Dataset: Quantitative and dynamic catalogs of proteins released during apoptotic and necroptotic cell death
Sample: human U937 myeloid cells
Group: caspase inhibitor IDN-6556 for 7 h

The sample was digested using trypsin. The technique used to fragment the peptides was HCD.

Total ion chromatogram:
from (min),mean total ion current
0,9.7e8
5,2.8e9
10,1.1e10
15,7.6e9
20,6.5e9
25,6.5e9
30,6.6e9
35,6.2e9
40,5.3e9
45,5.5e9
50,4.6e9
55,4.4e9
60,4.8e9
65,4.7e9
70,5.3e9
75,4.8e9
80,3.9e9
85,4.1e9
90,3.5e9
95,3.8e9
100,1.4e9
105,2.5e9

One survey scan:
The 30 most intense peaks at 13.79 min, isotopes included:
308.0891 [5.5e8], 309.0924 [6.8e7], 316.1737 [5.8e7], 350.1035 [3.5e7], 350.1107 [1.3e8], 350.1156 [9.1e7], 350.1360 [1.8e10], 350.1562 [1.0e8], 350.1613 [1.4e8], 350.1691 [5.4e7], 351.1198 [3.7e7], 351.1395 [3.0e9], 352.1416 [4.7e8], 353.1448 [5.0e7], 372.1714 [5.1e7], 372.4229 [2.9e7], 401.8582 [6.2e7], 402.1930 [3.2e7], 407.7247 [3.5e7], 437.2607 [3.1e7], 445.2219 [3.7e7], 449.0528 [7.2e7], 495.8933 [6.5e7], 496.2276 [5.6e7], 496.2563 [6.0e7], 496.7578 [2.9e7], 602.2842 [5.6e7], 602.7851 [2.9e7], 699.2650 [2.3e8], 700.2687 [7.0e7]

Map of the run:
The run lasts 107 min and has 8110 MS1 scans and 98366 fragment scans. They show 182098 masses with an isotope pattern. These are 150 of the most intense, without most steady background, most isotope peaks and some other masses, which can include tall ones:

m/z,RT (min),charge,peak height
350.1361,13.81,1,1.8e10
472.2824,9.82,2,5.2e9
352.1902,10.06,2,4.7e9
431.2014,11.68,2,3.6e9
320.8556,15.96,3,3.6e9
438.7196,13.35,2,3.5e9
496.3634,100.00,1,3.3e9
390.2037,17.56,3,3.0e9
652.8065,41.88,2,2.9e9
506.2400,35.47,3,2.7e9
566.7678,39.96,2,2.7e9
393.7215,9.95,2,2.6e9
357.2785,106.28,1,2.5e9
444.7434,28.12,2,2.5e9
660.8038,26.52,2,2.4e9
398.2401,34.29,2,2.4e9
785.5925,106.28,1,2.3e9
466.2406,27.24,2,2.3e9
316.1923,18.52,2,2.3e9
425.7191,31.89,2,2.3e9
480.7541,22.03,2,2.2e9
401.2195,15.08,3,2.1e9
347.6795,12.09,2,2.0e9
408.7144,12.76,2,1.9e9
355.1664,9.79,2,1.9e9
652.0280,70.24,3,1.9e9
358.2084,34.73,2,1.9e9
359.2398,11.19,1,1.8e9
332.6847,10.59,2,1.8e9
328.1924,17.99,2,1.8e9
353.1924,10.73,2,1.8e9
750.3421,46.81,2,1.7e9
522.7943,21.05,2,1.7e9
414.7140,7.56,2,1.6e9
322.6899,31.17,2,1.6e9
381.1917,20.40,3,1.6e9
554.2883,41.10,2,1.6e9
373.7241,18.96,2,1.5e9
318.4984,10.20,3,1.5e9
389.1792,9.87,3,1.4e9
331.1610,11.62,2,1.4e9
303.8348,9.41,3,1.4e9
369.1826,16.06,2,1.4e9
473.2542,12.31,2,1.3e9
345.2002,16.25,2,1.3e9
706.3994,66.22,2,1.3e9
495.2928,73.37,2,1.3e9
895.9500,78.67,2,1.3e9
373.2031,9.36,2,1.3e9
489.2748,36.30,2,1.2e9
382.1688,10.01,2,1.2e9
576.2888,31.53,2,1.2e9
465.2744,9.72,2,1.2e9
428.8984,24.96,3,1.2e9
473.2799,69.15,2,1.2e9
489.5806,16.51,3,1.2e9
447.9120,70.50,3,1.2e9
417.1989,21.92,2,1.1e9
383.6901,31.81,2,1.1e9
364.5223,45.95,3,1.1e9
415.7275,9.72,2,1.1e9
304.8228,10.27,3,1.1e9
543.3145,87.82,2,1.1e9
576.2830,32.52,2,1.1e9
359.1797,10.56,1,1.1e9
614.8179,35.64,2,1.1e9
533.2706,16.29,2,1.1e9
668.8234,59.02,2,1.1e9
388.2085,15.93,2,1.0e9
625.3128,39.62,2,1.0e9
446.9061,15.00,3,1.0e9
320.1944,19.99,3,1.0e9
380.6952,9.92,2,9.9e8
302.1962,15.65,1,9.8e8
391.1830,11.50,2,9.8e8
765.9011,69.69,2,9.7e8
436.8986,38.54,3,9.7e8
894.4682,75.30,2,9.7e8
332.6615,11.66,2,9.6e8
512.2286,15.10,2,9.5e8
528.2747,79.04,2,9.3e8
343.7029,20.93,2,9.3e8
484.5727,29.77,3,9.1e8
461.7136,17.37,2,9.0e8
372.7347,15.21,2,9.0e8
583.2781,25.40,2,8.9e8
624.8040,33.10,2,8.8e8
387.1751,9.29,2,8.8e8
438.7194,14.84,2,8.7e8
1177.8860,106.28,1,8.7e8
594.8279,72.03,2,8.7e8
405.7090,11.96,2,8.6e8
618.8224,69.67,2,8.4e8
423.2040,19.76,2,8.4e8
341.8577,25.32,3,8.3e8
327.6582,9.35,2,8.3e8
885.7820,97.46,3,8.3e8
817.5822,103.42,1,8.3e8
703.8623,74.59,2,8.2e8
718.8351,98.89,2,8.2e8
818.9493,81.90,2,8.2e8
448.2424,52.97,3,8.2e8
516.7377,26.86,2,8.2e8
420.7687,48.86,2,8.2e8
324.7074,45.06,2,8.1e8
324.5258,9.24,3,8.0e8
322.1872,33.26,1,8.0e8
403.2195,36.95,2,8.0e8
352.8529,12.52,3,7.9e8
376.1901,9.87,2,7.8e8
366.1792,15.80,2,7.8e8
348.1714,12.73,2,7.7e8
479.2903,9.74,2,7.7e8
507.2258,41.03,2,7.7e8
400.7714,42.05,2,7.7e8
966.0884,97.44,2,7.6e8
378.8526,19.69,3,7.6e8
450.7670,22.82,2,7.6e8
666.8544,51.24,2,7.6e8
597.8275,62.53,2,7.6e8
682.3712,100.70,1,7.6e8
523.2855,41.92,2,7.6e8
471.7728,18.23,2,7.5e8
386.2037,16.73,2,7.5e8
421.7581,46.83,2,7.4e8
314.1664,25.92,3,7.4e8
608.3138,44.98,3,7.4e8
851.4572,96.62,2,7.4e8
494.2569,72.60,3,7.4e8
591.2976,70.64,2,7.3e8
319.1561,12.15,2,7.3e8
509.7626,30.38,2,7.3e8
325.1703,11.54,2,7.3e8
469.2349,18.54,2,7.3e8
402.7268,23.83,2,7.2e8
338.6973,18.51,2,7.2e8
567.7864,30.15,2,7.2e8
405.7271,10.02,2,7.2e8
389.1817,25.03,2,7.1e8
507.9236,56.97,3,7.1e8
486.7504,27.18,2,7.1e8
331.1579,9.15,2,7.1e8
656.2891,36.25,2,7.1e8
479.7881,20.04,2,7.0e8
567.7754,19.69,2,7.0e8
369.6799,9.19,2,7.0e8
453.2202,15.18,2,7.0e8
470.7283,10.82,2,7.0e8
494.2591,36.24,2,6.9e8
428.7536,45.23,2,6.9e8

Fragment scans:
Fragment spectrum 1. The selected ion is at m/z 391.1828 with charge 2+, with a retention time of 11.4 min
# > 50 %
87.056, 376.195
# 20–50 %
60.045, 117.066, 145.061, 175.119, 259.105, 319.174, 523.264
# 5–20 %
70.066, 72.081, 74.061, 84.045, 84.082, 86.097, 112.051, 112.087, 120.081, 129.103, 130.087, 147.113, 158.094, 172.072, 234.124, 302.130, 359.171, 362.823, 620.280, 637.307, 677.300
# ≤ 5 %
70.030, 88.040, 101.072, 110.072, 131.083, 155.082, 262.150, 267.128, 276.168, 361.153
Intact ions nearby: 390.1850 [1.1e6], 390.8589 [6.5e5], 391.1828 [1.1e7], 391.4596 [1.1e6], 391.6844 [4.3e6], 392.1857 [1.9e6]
Matched peaks: 175.119 [y1]; 262.150 [y2]; 319.174 [y3]; 376.195 [y4]; 523.264 [y5]; 637.307 [y6]; 145.061 [b2]; 259.105 [b3]; 158.094 [y1-NH3]; 359.171 [y4-NH3]; 620.280 [y6-NH3]; 677.300 [y7-NH3]; 60.045 [a1]; 117.066 [a2]; 172.072 [internal-GN]; 87.056 [immonium N]; 112.087 [immonium R-NH3]; 120.081 [immonium F]
Potential peptides:
* SGNFGGSR (0.99)
Protein: Heterogeneous nuclear ribonucleoproteins A2/B1 (HNRNPA2B1, P22626)

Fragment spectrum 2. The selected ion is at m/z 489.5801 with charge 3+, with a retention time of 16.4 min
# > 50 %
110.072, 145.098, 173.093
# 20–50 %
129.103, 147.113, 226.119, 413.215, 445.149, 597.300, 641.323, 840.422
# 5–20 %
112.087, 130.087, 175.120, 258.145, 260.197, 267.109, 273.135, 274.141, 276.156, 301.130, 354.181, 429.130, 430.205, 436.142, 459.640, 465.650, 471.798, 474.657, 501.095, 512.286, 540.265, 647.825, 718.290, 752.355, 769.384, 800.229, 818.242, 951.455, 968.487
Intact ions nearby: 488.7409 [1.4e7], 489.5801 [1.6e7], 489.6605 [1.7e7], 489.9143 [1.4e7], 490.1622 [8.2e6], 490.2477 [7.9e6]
Matched peaks: 147.113 [y1]; 276.156 [y2]; 413.215 [y3]; 512.286 [y4]; 641.323 [y5]; 769.384 [y6]; 840.422 [y7]; 968.487 [y8]; 597.300 [y10^2]; 647.825 [y11^2]; 173.093 [b2]; 274.141 [b3]; 129.103 [y1-H2O]; 130.087 [y1-NH3]; 258.145 [y2-H2O]; 752.355 [y6-NH3]; 951.455 [y8-NH3]; 540.265 [y9-NH3^2]; 145.098 [a2]; 226.119 [internal-PQ]; 267.109 [internal-HE]; 354.181 [internal-PQQ]; 110.072 [immonium H]
Potential peptides:
* TATPQQAQEVHEK (0.99)
Protein: Triosephosphate isomerase (TPI1, P60174)

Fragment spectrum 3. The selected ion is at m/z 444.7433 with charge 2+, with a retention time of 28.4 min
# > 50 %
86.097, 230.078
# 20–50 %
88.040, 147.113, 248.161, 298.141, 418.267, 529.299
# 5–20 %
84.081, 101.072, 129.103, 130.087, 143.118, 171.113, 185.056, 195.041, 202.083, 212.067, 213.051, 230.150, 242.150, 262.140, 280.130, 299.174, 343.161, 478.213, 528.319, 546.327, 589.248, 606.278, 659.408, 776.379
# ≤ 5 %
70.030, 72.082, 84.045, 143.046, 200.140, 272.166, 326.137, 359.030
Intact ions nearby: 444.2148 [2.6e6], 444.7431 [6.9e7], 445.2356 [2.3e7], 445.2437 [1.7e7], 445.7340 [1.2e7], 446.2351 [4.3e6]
Matched peaks: 147.113 [y1]; 248.161 [y2]; 418.267 [y4]; 546.327 [y5]; 659.408 [y6]; 230.078 [b2]; 343.161 [b3]; 129.103 [y1-H2O]; 130.087 [y1-NH3]; 230.150 [y2-H2O]; 528.319 [y5-H2O]; 529.299 [y5-NH3]; 212.067 [b2-H2O]; 213.051 [b2-NH3]; 326.137 [b3-NH3]; 88.040 [a1]; 202.083 [a2]; 143.118 [internal-GI-CO]; 171.113 [internal-GI]; 242.150 [internal-IQ]; 299.174 [internal-IQG]; 84.045 [immonium Q-NH3]; 84.081 [immonium K-NH3]; 86.097 [immonium L/I]; 101.072 [immonium Q]
Potential peptides:
* DNIQGITK (0.99)
Protein: Histone H4 (H4C1, P62805) (or a close relative)

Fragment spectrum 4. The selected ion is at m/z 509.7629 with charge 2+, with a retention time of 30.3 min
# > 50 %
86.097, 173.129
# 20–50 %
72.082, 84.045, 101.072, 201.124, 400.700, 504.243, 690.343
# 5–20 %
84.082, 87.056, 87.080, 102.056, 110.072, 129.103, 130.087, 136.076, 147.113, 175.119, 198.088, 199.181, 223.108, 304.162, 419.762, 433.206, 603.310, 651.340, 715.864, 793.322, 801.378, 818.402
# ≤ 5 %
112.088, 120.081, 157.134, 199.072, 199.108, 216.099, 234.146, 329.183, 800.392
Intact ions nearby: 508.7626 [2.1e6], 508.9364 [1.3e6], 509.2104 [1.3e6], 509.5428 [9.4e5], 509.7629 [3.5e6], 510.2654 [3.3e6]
Matched peaks: 175.119 [y1]; 304.162 [y2]; 433.206 [y3]; 504.243 [y4]; 603.310 [y5]; 690.343 [y6]; 818.402 [y7]; 201.124 [b2]; 329.183 [b3]; 800.392 [y7-H2O]; 801.378 [y7-NH3]; 400.700 [y7-H2O^2]; 173.129 [a2]; 198.088 [internal-QS-H2O]; 216.099 [internal-QS]; 72.082 [immonium V]; 84.045 [immonium E-H2O]; 86.097 [immonium L/I]; 101.072 [immonium Q]; 102.056 [immonium E]; 112.088 [immonium R-NH3]
Potential peptides:
* SLQSVAEER (0.99)
Protein: Large ribosomal subunit protein eL15 (RPL15, P61313)

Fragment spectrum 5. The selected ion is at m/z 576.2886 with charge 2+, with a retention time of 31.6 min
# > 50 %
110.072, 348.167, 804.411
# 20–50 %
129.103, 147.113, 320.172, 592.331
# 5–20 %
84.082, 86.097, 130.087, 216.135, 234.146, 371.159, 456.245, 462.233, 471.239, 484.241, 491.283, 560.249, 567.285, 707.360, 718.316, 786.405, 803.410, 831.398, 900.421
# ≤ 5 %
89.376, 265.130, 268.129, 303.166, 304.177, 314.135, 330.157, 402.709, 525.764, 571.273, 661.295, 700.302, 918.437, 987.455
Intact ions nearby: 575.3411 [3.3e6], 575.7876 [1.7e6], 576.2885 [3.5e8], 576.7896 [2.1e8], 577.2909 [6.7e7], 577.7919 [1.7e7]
Matched peaks: 147.113 [y1]; 234.146 [y2]; 491.283 [y5]; 592.331 [y6]; 707.360 [y7]; 804.411 [y8]; 402.709 [y8^2]; 471.239 [y9^2]; 348.167 [b3]; 560.249 [b5]; 661.295 [b6]; 718.316 [b7]; 831.398 [b8]; 918.437 [b9]; 129.103 [y1-H2O]; 130.087 [y1-NH3]; 216.135 [y2-H2O]; 303.166 [y3-H2O]; 786.405 [y8-H2O]; 462.233 [y9-H2O^2]; 330.157 [b3-H2O]; 700.302 [b7-H2O]; 900.421 [b9-H2O]; 987.455 [b10-H2O]; 320.172 [a3]; 803.410 [a8]; 567.285 [p-H2O^2]; 314.135 [internal-PDT]; 371.159 [internal-PDTG]; 484.241 [internal-PDTGI]; 571.273 [internal-PDTGIS]; 84.082 [immonium K-NH3]; 86.097 [immonium L/I]; 110.072 [immonium H]
Potential peptides:
* (pyro)-QVHPDTGISSK (0.99)
Protein: Histone H2B type 1-J (H2BC11, P06899) (or a close relative)

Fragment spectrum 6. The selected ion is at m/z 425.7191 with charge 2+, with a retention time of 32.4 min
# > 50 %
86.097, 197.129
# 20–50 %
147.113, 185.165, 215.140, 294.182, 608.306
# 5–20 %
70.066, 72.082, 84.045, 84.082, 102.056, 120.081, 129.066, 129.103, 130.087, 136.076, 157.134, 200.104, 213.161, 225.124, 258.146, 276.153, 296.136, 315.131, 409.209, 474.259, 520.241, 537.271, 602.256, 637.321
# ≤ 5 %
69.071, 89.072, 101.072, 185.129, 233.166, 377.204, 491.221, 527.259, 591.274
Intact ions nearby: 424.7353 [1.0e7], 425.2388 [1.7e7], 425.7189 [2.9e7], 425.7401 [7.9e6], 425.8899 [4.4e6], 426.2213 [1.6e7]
Matched peaks: 147.113 [y1]; 294.182 [y2]; 409.209 [y3]; 537.271 [y4]; 608.306 [y5]; 129.103 [y1-H2O]; 130.087 [y1-NH3]; 520.241 [y4-NH3]; 591.274 [y5-NH3]; 225.124 [b2-H2O]; 102.056 [a1]; 215.140 [a2]; 157.134 [internal-IA-CO]; 185.129 [internal-IA]; 200.104 [internal-AQ]; 315.131 [internal-AQD]; 84.045 [immonium E-H2O]; 84.082 [immonium K-NH3]; 86.097 [immonium L/I]; 101.072 [immonium Q]; 120.081 [immonium F]
Potential peptides:
* EIAQDFK (0.99)
Protein: Histone H3.1 (H3C1, P68431) (or a close relative)

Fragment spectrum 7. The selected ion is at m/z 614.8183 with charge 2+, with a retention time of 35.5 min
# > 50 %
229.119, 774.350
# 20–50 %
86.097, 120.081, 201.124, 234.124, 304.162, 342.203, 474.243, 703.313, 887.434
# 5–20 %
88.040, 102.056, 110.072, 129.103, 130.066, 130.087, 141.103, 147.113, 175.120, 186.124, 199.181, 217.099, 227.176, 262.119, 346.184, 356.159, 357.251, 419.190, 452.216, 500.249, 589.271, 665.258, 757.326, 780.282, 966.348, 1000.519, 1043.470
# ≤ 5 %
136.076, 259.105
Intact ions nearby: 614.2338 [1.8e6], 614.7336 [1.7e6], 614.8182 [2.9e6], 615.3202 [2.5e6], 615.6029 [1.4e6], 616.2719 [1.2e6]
Matched peaks: 175.120 [y1]; 346.184 [y3]; 474.243 [y4]; 589.271 [y5]; 703.313 [y6]; 774.350 [y7]; 887.434 [y8]; 1000.519 [y9]; 229.119 [b2]; 342.203 [b3]; 757.326 [y7-NH3]; 201.124 [a2]; 199.181 [internal-II-CO]; 227.176 [internal-II]; 86.097 [immonium L/I]; 88.040 [immonium D]; 102.056 [immonium E]
Potential peptides:
* VEIIANDQGNR (0.65)
* VEILANDQGNR (0.30)
I/L variants: identical fragment masses.
Protein: Heat shock cognate 71 kDa protein (HSPA8, P11142) (or a close relative)

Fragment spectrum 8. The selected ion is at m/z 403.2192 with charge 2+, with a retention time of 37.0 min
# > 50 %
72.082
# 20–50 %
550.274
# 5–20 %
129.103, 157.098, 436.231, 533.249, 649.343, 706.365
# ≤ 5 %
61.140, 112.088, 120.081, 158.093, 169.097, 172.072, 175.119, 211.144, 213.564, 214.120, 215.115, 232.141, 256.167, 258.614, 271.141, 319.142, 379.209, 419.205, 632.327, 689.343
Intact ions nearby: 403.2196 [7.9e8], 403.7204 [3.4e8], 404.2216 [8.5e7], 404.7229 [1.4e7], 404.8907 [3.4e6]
Matched peaks: 175.119 [y1]; 232.141 [y2]; 379.209 [y3]; 436.231 [y4]; 550.274 [y5]; 649.343 [y6]; 706.365 [y7]; 157.098 [b2]; 256.167 [b3]; 158.093 [y1-NH3]; 215.115 [y2-NH3]; 419.205 [y4-NH3]; 533.249 [y5-NH3]; 689.343 [y7-NH3]; 129.103 [a2]; 172.072 [internal-NG]; 214.120 [internal-VN]; 271.141 [internal-GVN]; 319.142 [internal-NGF]; 72.082 [immonium V]; 112.088 [immonium R-NH3]; 120.081 [immonium F]
Potential peptides:
* VGVNGFGR (0.99)
Protein: Glyceraldehyde-3-phosphate dehydrogenase (GAPDH, P04406)

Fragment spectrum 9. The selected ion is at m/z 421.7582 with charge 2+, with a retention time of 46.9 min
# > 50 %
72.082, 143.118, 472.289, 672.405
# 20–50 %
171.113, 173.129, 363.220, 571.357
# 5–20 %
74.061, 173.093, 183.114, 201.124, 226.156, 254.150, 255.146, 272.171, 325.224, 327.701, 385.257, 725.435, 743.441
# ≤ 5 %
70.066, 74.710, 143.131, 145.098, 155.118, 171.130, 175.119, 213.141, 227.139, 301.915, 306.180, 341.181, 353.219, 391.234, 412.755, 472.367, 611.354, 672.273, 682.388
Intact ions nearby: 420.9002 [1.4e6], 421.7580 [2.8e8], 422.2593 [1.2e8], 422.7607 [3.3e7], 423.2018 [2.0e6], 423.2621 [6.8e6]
Matched peaks: 175.119 [y1]; 272.171 [y2]; 385.257 [y3]; 472.289 [y4]; 571.357 [y5]; 672.405 [y6]; 743.441 [y7]; 171.113 [b2]; 255.146 [y2-NH3]; 327.701 [y6-H2O^2]; 725.435 [y7-H2O]; 363.220 [y7-H2O^2]; 254.150 [b3-H2O]; 353.219 [b4-H2O]; 143.118 [a2]; 412.755 [p-H2O^2]; 145.098 [internal-AT-CO]; 173.093 [internal-AT]; 173.129 [internal-TV-CO]; 183.114 [internal-TV-H2O]; 201.124 [internal-TV]; 70.066 [immonium P]; 72.082 [immonium V]; 74.061 [immonium T]
Potential peptides:
* VATVSLPR (0.99)
Protein: Trypsin (P00761, Sus scrofa), a common contaminant

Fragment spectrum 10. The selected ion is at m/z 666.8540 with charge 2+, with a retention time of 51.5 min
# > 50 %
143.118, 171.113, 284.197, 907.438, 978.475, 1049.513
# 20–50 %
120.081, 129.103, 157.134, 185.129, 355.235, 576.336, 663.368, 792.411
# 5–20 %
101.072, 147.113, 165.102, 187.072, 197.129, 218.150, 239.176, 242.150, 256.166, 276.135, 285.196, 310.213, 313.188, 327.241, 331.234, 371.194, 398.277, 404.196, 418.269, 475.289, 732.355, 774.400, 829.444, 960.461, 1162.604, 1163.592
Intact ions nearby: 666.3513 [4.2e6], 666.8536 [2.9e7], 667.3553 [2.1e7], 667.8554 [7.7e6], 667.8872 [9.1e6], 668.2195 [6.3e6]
Matched peaks: 147.113 [y1]; 218.150 [y2]; 331.234 [y3]; 418.269 [y4]; 475.289 [y5]; 576.336 [y6]; 663.368 [y7]; 792.411 [y8]; 907.438 [y9]; 978.475 [y10]; 1049.513 [y11]; 1162.604 [y12]; 171.113 [b2]; 284.197 [b3]; 355.235 [b4]; 129.103 [y1-H2O]; 774.400 [y8-H2O]; 960.461 [y10-H2O]; 143.118 [a2]; 327.241 [a4]; 157.134 [internal-LA-CO]; 185.129 [internal-LA]; 187.072 [internal-AD]; 256.166 [internal-LAA]; 371.194 [internal-LAAD]
Potential peptides:
* GILAADESTGSIAK (0.99)
Protein: Fructose-bisphosphate aldolase A (ALDOA, P04075)

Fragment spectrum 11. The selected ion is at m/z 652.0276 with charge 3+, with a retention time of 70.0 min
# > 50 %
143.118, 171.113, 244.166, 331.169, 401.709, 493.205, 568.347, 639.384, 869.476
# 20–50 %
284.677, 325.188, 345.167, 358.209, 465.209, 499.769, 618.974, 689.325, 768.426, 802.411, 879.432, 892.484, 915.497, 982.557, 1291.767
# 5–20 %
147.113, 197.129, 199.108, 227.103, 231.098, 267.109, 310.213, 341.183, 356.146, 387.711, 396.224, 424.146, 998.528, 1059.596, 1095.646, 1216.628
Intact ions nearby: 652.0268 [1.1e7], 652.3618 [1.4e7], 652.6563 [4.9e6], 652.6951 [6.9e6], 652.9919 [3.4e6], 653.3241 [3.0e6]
Matched peaks: 147.113 [y1]; 244.166 [y2]; 358.209 [y3]; 568.347 [y5]; 284.677 [y5^2]; 639.384 [y6]; 768.426 [y7]; 869.476 [y8]; 982.557 [y9]; 1095.646 [y10]; 1291.767 [y12]; 892.484 [y16^2]; 171.113 [b2]; 341.183 [y3-NH3]; 143.118 [a2]; 197.129 [internal-PV]; 199.108 [internal-PE-CO]; 227.103 [internal-PE]; 231.098 [internal-TE]; 267.109 [internal-EH]; 310.213 [internal-PVL]; 325.188 [internal-PLN]; 356.146 [internal-PEE]; 396.224 [internal-APLN]; 493.205 [internal-PEEH]; 689.325 [internal-PEEHPV]
Potential peptides:
* VAPEEHPVLLTEAPLNPK (0.95)
* VAPDEHPILLTEAPLNPK (0.05)
The fragments do not clearly separate these candidates.
Protein: Actin, cytoplasmic 1 (ACTB, P60709) (or a close relative)

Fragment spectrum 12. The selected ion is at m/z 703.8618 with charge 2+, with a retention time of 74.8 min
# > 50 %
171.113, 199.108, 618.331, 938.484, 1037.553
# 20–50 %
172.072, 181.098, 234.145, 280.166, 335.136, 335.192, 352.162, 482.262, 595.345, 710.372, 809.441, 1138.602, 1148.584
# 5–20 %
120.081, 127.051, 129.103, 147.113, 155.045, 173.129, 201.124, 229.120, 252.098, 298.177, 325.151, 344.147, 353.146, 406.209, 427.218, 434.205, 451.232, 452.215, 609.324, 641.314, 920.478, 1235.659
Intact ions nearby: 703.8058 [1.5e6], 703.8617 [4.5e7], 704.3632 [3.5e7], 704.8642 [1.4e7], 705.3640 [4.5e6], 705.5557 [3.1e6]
Matched peaks: 147.113 [y1]; 234.145 [y2]; 335.192 [y3]; 482.262 [y4]; 595.345 [y5]; 710.372 [y6]; 809.441 [y7]; 938.484 [y8]; 1037.553 [y9]; 1138.602 [y10]; 1235.659 [y11]; 618.331 [y11^2]; 172.072 [b2]; 129.103 [y1-H2O]; 920.478 [y8-H2O]; 609.324 [y11-H2O^2]; 155.045 [b2-NH3]; 252.098 [b3-NH3]; 352.162 [b4-H2O]; 353.146 [b4-NH3]; 451.232 [b5-H2O]; 452.215 [b5-NH3]; 171.113 [internal-PT-CO]; 173.129 [internal-TV-CO]; 181.098 [internal-PT-H2O]; 199.108 [internal-PT]; 201.124 [internal-TV]; 229.120 [internal-VE]; 280.166 [internal-PTV-H2O]; 298.177 [internal-PTV]; 344.147 [internal-EVD]; 427.218 [internal-PTVE]; 641.314 [internal-PTVEVD]; 120.081 [immonium F]
Potential peptides:
* GNPTVEVDLFTSK (0.99)
Protein: Alpha-enolase (ENO1, P06733)

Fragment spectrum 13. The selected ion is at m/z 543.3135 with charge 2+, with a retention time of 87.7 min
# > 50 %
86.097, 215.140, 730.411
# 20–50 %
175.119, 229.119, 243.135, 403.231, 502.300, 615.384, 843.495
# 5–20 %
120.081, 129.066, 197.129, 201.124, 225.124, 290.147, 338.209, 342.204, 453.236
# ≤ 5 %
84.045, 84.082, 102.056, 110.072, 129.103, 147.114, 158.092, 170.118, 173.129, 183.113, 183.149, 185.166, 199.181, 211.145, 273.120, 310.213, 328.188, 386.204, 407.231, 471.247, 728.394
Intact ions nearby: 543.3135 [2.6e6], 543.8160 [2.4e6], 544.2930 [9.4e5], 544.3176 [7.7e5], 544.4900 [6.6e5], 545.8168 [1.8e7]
Matched peaks: 175.119 [y1]; 290.147 [y2]; 403.231 [y3]; 502.300 [y4]; 615.384 [y5]; 730.411 [y6]; 843.495 [y7]; 243.135 [b2]; 471.247 [b4]; 158.092 [y1-NH3]; 273.120 [y2-NH3]; 386.204 [y3-NH3]; 225.124 [b2-H2O]; 338.209 [b3-H2O]; 453.236 [b4-H2O]; 102.056 [a1]; 215.140 [a2]; 201.124 [internal-ID-CO]; 229.119 [internal-ID]; 328.188 [internal-DLV]; 342.204 [internal-IID]; 84.045 [immonium E-H2O]; 86.097 [immonium L/I]
Potential peptides:
* EIIDLVLDR (0.99)
Protein: Tubulin alpha-1B chain (TUBA1B, P68363) (or a close relative)

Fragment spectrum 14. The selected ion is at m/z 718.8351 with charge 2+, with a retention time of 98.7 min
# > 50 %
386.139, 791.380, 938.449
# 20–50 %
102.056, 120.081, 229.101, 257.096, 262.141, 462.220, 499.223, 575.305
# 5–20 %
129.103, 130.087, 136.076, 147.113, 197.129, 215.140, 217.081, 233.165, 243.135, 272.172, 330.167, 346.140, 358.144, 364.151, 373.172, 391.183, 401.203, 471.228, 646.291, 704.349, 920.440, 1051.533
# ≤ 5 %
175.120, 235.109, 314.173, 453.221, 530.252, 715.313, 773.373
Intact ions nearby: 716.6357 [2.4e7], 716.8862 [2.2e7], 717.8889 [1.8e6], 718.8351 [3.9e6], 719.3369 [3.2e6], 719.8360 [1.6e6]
Matched peaks: 147.113 [y1]; 262.141 [y2]; 391.183 [y3]; 462.220 [y4]; 575.305 [y5]; 704.349 [y6]; 791.380 [y7]; 938.449 [y8]; 1051.533 [y9]; 257.096 [b2]; 386.139 [b3]; 499.223 [b4]; 646.291 [b5]; 129.103 [y1-H2O]; 130.087 [y1-NH3]; 373.172 [y3-H2O]; 773.373 [y7-H2O]; 920.440 [y8-H2O]; 715.313 [b6-H2O]; 229.101 [a2]; 358.144 [a3]; 471.228 [a4]; 215.140 [internal-LE-CO]; 217.081 [internal-SE]; 235.109 [internal-FS]; 243.135 [internal-LE]; 314.173 [internal-ELA]; 330.167 [internal-SEL]; 346.140 [internal-FSE-H2O]; 364.151 [internal-FSE]; 401.203 [internal-SELA]; 102.056 [immonium E]; 120.081 [immonium F]
Potential peptides:
* C(pyrocam)LELFSELAEDK (0.75)
Protein: Heat shock protein HSP 90-beta (HSP90AB1, P08238), if the peptide is right

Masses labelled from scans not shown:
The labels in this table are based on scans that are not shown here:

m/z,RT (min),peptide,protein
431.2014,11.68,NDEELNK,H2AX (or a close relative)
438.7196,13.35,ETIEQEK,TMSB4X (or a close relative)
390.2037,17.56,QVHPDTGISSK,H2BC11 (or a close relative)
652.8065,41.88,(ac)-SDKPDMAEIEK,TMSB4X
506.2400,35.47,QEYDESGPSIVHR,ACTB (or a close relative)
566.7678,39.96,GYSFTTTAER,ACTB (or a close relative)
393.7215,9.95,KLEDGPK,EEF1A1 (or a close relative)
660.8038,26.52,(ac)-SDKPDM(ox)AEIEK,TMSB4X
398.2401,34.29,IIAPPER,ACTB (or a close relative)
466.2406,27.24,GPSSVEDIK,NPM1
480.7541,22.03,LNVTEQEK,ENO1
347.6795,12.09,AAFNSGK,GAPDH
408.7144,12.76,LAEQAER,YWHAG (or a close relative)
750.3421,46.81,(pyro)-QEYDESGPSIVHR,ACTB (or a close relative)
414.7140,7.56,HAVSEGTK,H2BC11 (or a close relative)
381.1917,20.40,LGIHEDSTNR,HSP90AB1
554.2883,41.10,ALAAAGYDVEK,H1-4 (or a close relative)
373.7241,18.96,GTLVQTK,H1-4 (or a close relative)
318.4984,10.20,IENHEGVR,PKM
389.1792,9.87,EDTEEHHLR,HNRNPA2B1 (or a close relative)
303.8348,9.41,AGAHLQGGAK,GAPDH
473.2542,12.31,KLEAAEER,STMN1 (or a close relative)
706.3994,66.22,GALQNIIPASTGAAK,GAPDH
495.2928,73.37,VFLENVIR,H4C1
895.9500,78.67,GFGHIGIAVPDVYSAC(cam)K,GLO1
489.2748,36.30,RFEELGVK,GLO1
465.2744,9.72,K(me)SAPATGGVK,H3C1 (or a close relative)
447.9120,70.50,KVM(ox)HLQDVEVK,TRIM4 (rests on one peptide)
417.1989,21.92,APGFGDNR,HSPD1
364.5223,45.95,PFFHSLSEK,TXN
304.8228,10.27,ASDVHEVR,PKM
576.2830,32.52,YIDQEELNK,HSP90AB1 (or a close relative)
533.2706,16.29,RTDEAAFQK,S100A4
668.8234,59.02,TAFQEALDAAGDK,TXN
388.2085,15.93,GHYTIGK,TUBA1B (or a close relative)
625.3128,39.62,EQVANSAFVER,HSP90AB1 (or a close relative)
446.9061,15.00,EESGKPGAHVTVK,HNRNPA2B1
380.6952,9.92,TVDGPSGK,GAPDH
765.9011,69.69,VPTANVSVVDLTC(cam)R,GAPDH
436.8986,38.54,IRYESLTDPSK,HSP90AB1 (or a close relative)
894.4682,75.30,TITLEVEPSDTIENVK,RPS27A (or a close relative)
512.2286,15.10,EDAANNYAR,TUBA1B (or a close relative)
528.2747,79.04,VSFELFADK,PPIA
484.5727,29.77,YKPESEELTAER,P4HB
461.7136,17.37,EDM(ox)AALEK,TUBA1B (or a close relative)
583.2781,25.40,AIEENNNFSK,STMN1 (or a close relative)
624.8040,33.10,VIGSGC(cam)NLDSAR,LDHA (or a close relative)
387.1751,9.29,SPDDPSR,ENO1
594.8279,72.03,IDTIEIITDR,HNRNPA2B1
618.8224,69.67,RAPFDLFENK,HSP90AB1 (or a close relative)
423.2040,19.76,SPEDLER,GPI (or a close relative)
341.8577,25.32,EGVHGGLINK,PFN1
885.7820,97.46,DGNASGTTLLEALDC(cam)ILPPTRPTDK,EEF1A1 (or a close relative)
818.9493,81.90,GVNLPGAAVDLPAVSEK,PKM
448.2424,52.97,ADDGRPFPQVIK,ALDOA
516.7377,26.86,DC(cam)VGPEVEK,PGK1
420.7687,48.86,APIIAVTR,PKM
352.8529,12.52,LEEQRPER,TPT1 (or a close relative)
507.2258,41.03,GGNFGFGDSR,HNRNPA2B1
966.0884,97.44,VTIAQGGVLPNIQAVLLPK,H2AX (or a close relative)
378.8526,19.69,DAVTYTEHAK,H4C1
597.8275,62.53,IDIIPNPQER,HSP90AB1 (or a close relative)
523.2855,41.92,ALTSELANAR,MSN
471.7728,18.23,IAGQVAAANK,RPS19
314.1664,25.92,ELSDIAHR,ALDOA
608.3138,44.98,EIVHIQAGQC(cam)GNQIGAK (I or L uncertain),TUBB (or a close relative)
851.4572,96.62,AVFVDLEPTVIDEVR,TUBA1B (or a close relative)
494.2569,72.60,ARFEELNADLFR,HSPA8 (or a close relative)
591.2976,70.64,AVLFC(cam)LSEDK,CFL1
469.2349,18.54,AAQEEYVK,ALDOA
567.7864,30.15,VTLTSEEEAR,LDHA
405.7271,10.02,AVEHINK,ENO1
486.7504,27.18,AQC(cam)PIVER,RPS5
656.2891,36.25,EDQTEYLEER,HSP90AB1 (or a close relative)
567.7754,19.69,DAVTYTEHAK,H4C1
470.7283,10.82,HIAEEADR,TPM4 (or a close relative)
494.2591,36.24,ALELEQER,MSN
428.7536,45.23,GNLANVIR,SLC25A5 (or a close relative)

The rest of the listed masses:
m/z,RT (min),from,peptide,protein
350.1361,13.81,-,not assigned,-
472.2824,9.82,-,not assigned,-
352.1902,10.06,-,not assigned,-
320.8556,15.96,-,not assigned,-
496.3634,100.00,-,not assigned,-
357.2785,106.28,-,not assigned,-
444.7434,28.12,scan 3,DNIQGITK,H4C1 (or a close relative)
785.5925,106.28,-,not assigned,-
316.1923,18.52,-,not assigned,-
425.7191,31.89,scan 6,EIAQDFK,H3C1 (or a close relative)
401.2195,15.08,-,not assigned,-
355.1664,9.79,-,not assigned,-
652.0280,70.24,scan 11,VAPEEHPVLLTEAPLNPK,ACTB (or a close relative)
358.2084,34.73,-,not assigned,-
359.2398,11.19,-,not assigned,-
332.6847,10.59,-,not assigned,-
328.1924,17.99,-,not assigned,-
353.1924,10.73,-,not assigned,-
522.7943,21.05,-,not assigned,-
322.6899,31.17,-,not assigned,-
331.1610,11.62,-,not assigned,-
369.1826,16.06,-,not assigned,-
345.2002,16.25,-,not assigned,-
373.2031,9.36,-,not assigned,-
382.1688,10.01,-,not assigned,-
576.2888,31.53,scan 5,(pyro)-QVHPDTGISSK,H2BC11 (or a close relative)
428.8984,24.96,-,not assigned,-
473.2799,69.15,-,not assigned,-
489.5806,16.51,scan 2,TATPQQAQEVHEK,TPI1
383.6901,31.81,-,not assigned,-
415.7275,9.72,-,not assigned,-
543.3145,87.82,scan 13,EIIDLVLDR,TUBA1B (or a close relative)
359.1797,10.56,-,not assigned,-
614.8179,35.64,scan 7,VEIIANDQGNR (I or L uncertain),HSPA8 (or a close relative)
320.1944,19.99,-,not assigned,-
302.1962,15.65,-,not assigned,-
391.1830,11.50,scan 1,SGNFGGSR,HNRNPA2B1
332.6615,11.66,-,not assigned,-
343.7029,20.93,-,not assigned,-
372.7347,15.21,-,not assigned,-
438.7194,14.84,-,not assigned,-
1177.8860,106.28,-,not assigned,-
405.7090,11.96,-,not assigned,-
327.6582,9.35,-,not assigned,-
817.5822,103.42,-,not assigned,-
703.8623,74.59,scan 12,GNPTVEVDLFTSK,ENO1
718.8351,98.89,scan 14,C(pyrocam)LELFSELAEDK (uncertain),"HSP90AB1, if the peptide is right"
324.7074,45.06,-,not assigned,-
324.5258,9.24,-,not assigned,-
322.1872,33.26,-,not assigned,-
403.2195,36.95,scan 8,VGVNGFGR,GAPDH
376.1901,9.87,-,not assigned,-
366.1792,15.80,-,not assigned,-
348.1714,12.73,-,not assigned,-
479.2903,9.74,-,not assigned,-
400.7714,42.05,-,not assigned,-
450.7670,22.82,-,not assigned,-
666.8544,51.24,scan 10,GILAADESTGSIAK,ALDOA
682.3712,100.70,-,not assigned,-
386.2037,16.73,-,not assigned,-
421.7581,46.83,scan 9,VATVSLPR,"Trypsin (P00761) of Sus scrofa, a contaminant"
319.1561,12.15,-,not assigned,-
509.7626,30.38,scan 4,SLQSVAEER,RPL15
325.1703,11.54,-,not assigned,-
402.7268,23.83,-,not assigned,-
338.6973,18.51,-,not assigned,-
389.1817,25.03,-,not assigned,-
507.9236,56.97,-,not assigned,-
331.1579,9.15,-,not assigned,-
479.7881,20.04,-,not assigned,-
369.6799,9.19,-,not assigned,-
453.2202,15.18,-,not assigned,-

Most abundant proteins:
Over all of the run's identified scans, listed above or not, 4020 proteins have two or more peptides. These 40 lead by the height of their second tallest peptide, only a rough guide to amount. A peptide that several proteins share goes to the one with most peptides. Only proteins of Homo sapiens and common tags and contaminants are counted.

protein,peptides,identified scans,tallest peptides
"Thymosin beta-4 (TMSB4X, P62328)",5,59,3.5e9 2.9e9 2.4e8
"Actin, cytoplasmic 1 (ACTB, P60709)",71,444,4.5e9 2.7e9 2.7e9
"Histone H2AX (H2AX, P16104)",14,34,3.6e9 2.7e9 9.6e8
"Histone H2B type 1-J (H2BC11, P06899) (or a close relative)",21,112,3.0e9 2.5e9 1.6e9
"Histone H3.1 (H3C1, P68431)",23,55,5.2e9 2.3e9 6.5e8
"Heat shock protein HSP 90-beta (HSP90AB1, P08238)",67,255,2.0e9 1.6e9 1.5e9
"Alpha-enolase (ENO1, P06733)",47,184,2.2e9 1.6e9 8.8e8
"Histone H1.4 (H1-4, P10412)",8,19,1.6e9 1.6e9 1.5e9
"Glyceraldehyde-3-phosphate dehydrogenase (GAPDH, P04406)",44,187,2.0e9 1.4e9 1.3e9
"Histone H4 (H4C1, P62805)",16,57,2.5e9 1.3e9 1.2e9
"Pyruvate kinase PKM (PKM, P14618)",68,229,1.5e9 1.2e9 1.1e9
"Lactoylglutathione lyase (GLO1, Q04760)",14,31,1.3e9 1.2e9 1.7e8
"Thioredoxin (TXN, P10599)",7,27,1.1e9 1.1e9 6.7e8
"Heat shock cognate 71 kDa protein (HSPA8, P11142)",52,198,1.1e9 1.0e9 7.4e8
"Tubulin alpha-1B chain (TUBA1B, P68363) (or a close relative)",42,143,1.1e9 1.0e9 9.5e8
"Heterogeneous nuclear ribonucleoproteins A2/B1 (HNRNPA2B1, P22626)",40,118,1.4e9 1.0e9 9.8e8
"Ubiquitin-ribosomal protein eS31 fusion protein (RPS27A, P62979)",25,74,9.7e8 9.6e8 4.5e8
"Stathmin (STMN1, P16949)",11,29,1.3e9 8.9e8 1.9e8
"Elongation factor 1-alpha 1 (EEF1A1, P68104) (or a close relative)",41,180,2.6e9 8.3e8 7.9e8
"Fructose-bisphosphate aldolase A (ALDOA, P04075)",44,138,1.5e9 8.2e8 7.6e8
"Tubulin beta chain (TUBB, P07437)",50,222,1.8e9 7.4e8 5.7e8
"L-lactate dehydrogenase A chain (LDHA, P00338)",25,48,8.8e8 7.2e8 3.9e8
"Moesin (MSN, P26038)",48,121,7.6e8 6.9e8 6.8e8
"Large ribosomal subunit protein eL15 (RPL15, P61313)",11,15,7.3e8 6.2e8 2.9e8
"Peptidyl-prolyl cis-trans isomerase A (PPIA, P62937)",20,146,9.3e8 6.0e8 5.6e8
"Protease 1 (P15636, Achromobacter lyticus), a common contaminant",24,74,6.5e8 6.0e8 4.3e8
"Protein disulfide-isomerase (P4HB, P07237)",47,166,9.1e8 5.8e8 5.6e8
"Trypsin (P00761, Sus scrofa), a common contaminant",11,18,7.4e8 5.7e8 4.4e7
"Coronin-1A (CORO1A, P31146)",25,42,5.9e8 5.6e8 4.8e8
"60 kDa heat shock protein, mitochondrial (HSPD1, P10809)",47,152,1.1e9 5.5e8 3.7e8
"Calreticulin (CALR, P27797)",32,154,9.0e8 5.4e8 4.4e8
"ADP/ATP translocase 2 (SLC25A5, P05141)",26,50,6.9e8 5.2e8 4.1e8
"Galectin-1 (LGALS1, P09382)",11,35,5.2e8 5.2e8 3.2e8
"Phosphoglycerate kinase 1 (PGK1, P00558)",42,141,8.2e8 5.1e8 4.1e8
"High mobility group protein B1 (HMGB1, P09429)",18,47,6.6e8 5.0e8 3.1e8
"Elongation factor 2 (EEF2, P13639)",62,203,6.8e8 4.9e8 4.8e8
"Transgelin-2 (TAGLN2, P37802)",18,40,6.1e8 4.9e8 9.4e7
"Peroxiredoxin-1 (PRDX1, Q06830)",14,34,6.3e8 4.9e8 4.4e8
"Nucleolin (NCL, P19338)",30,60,5.7e8 4.8e8 4.0e8
"Heterogeneous nuclear ribonucleoproteins C1/C2 (HNRNPC, P07910)",22,56,5.9e8 4.8e8 4.6e8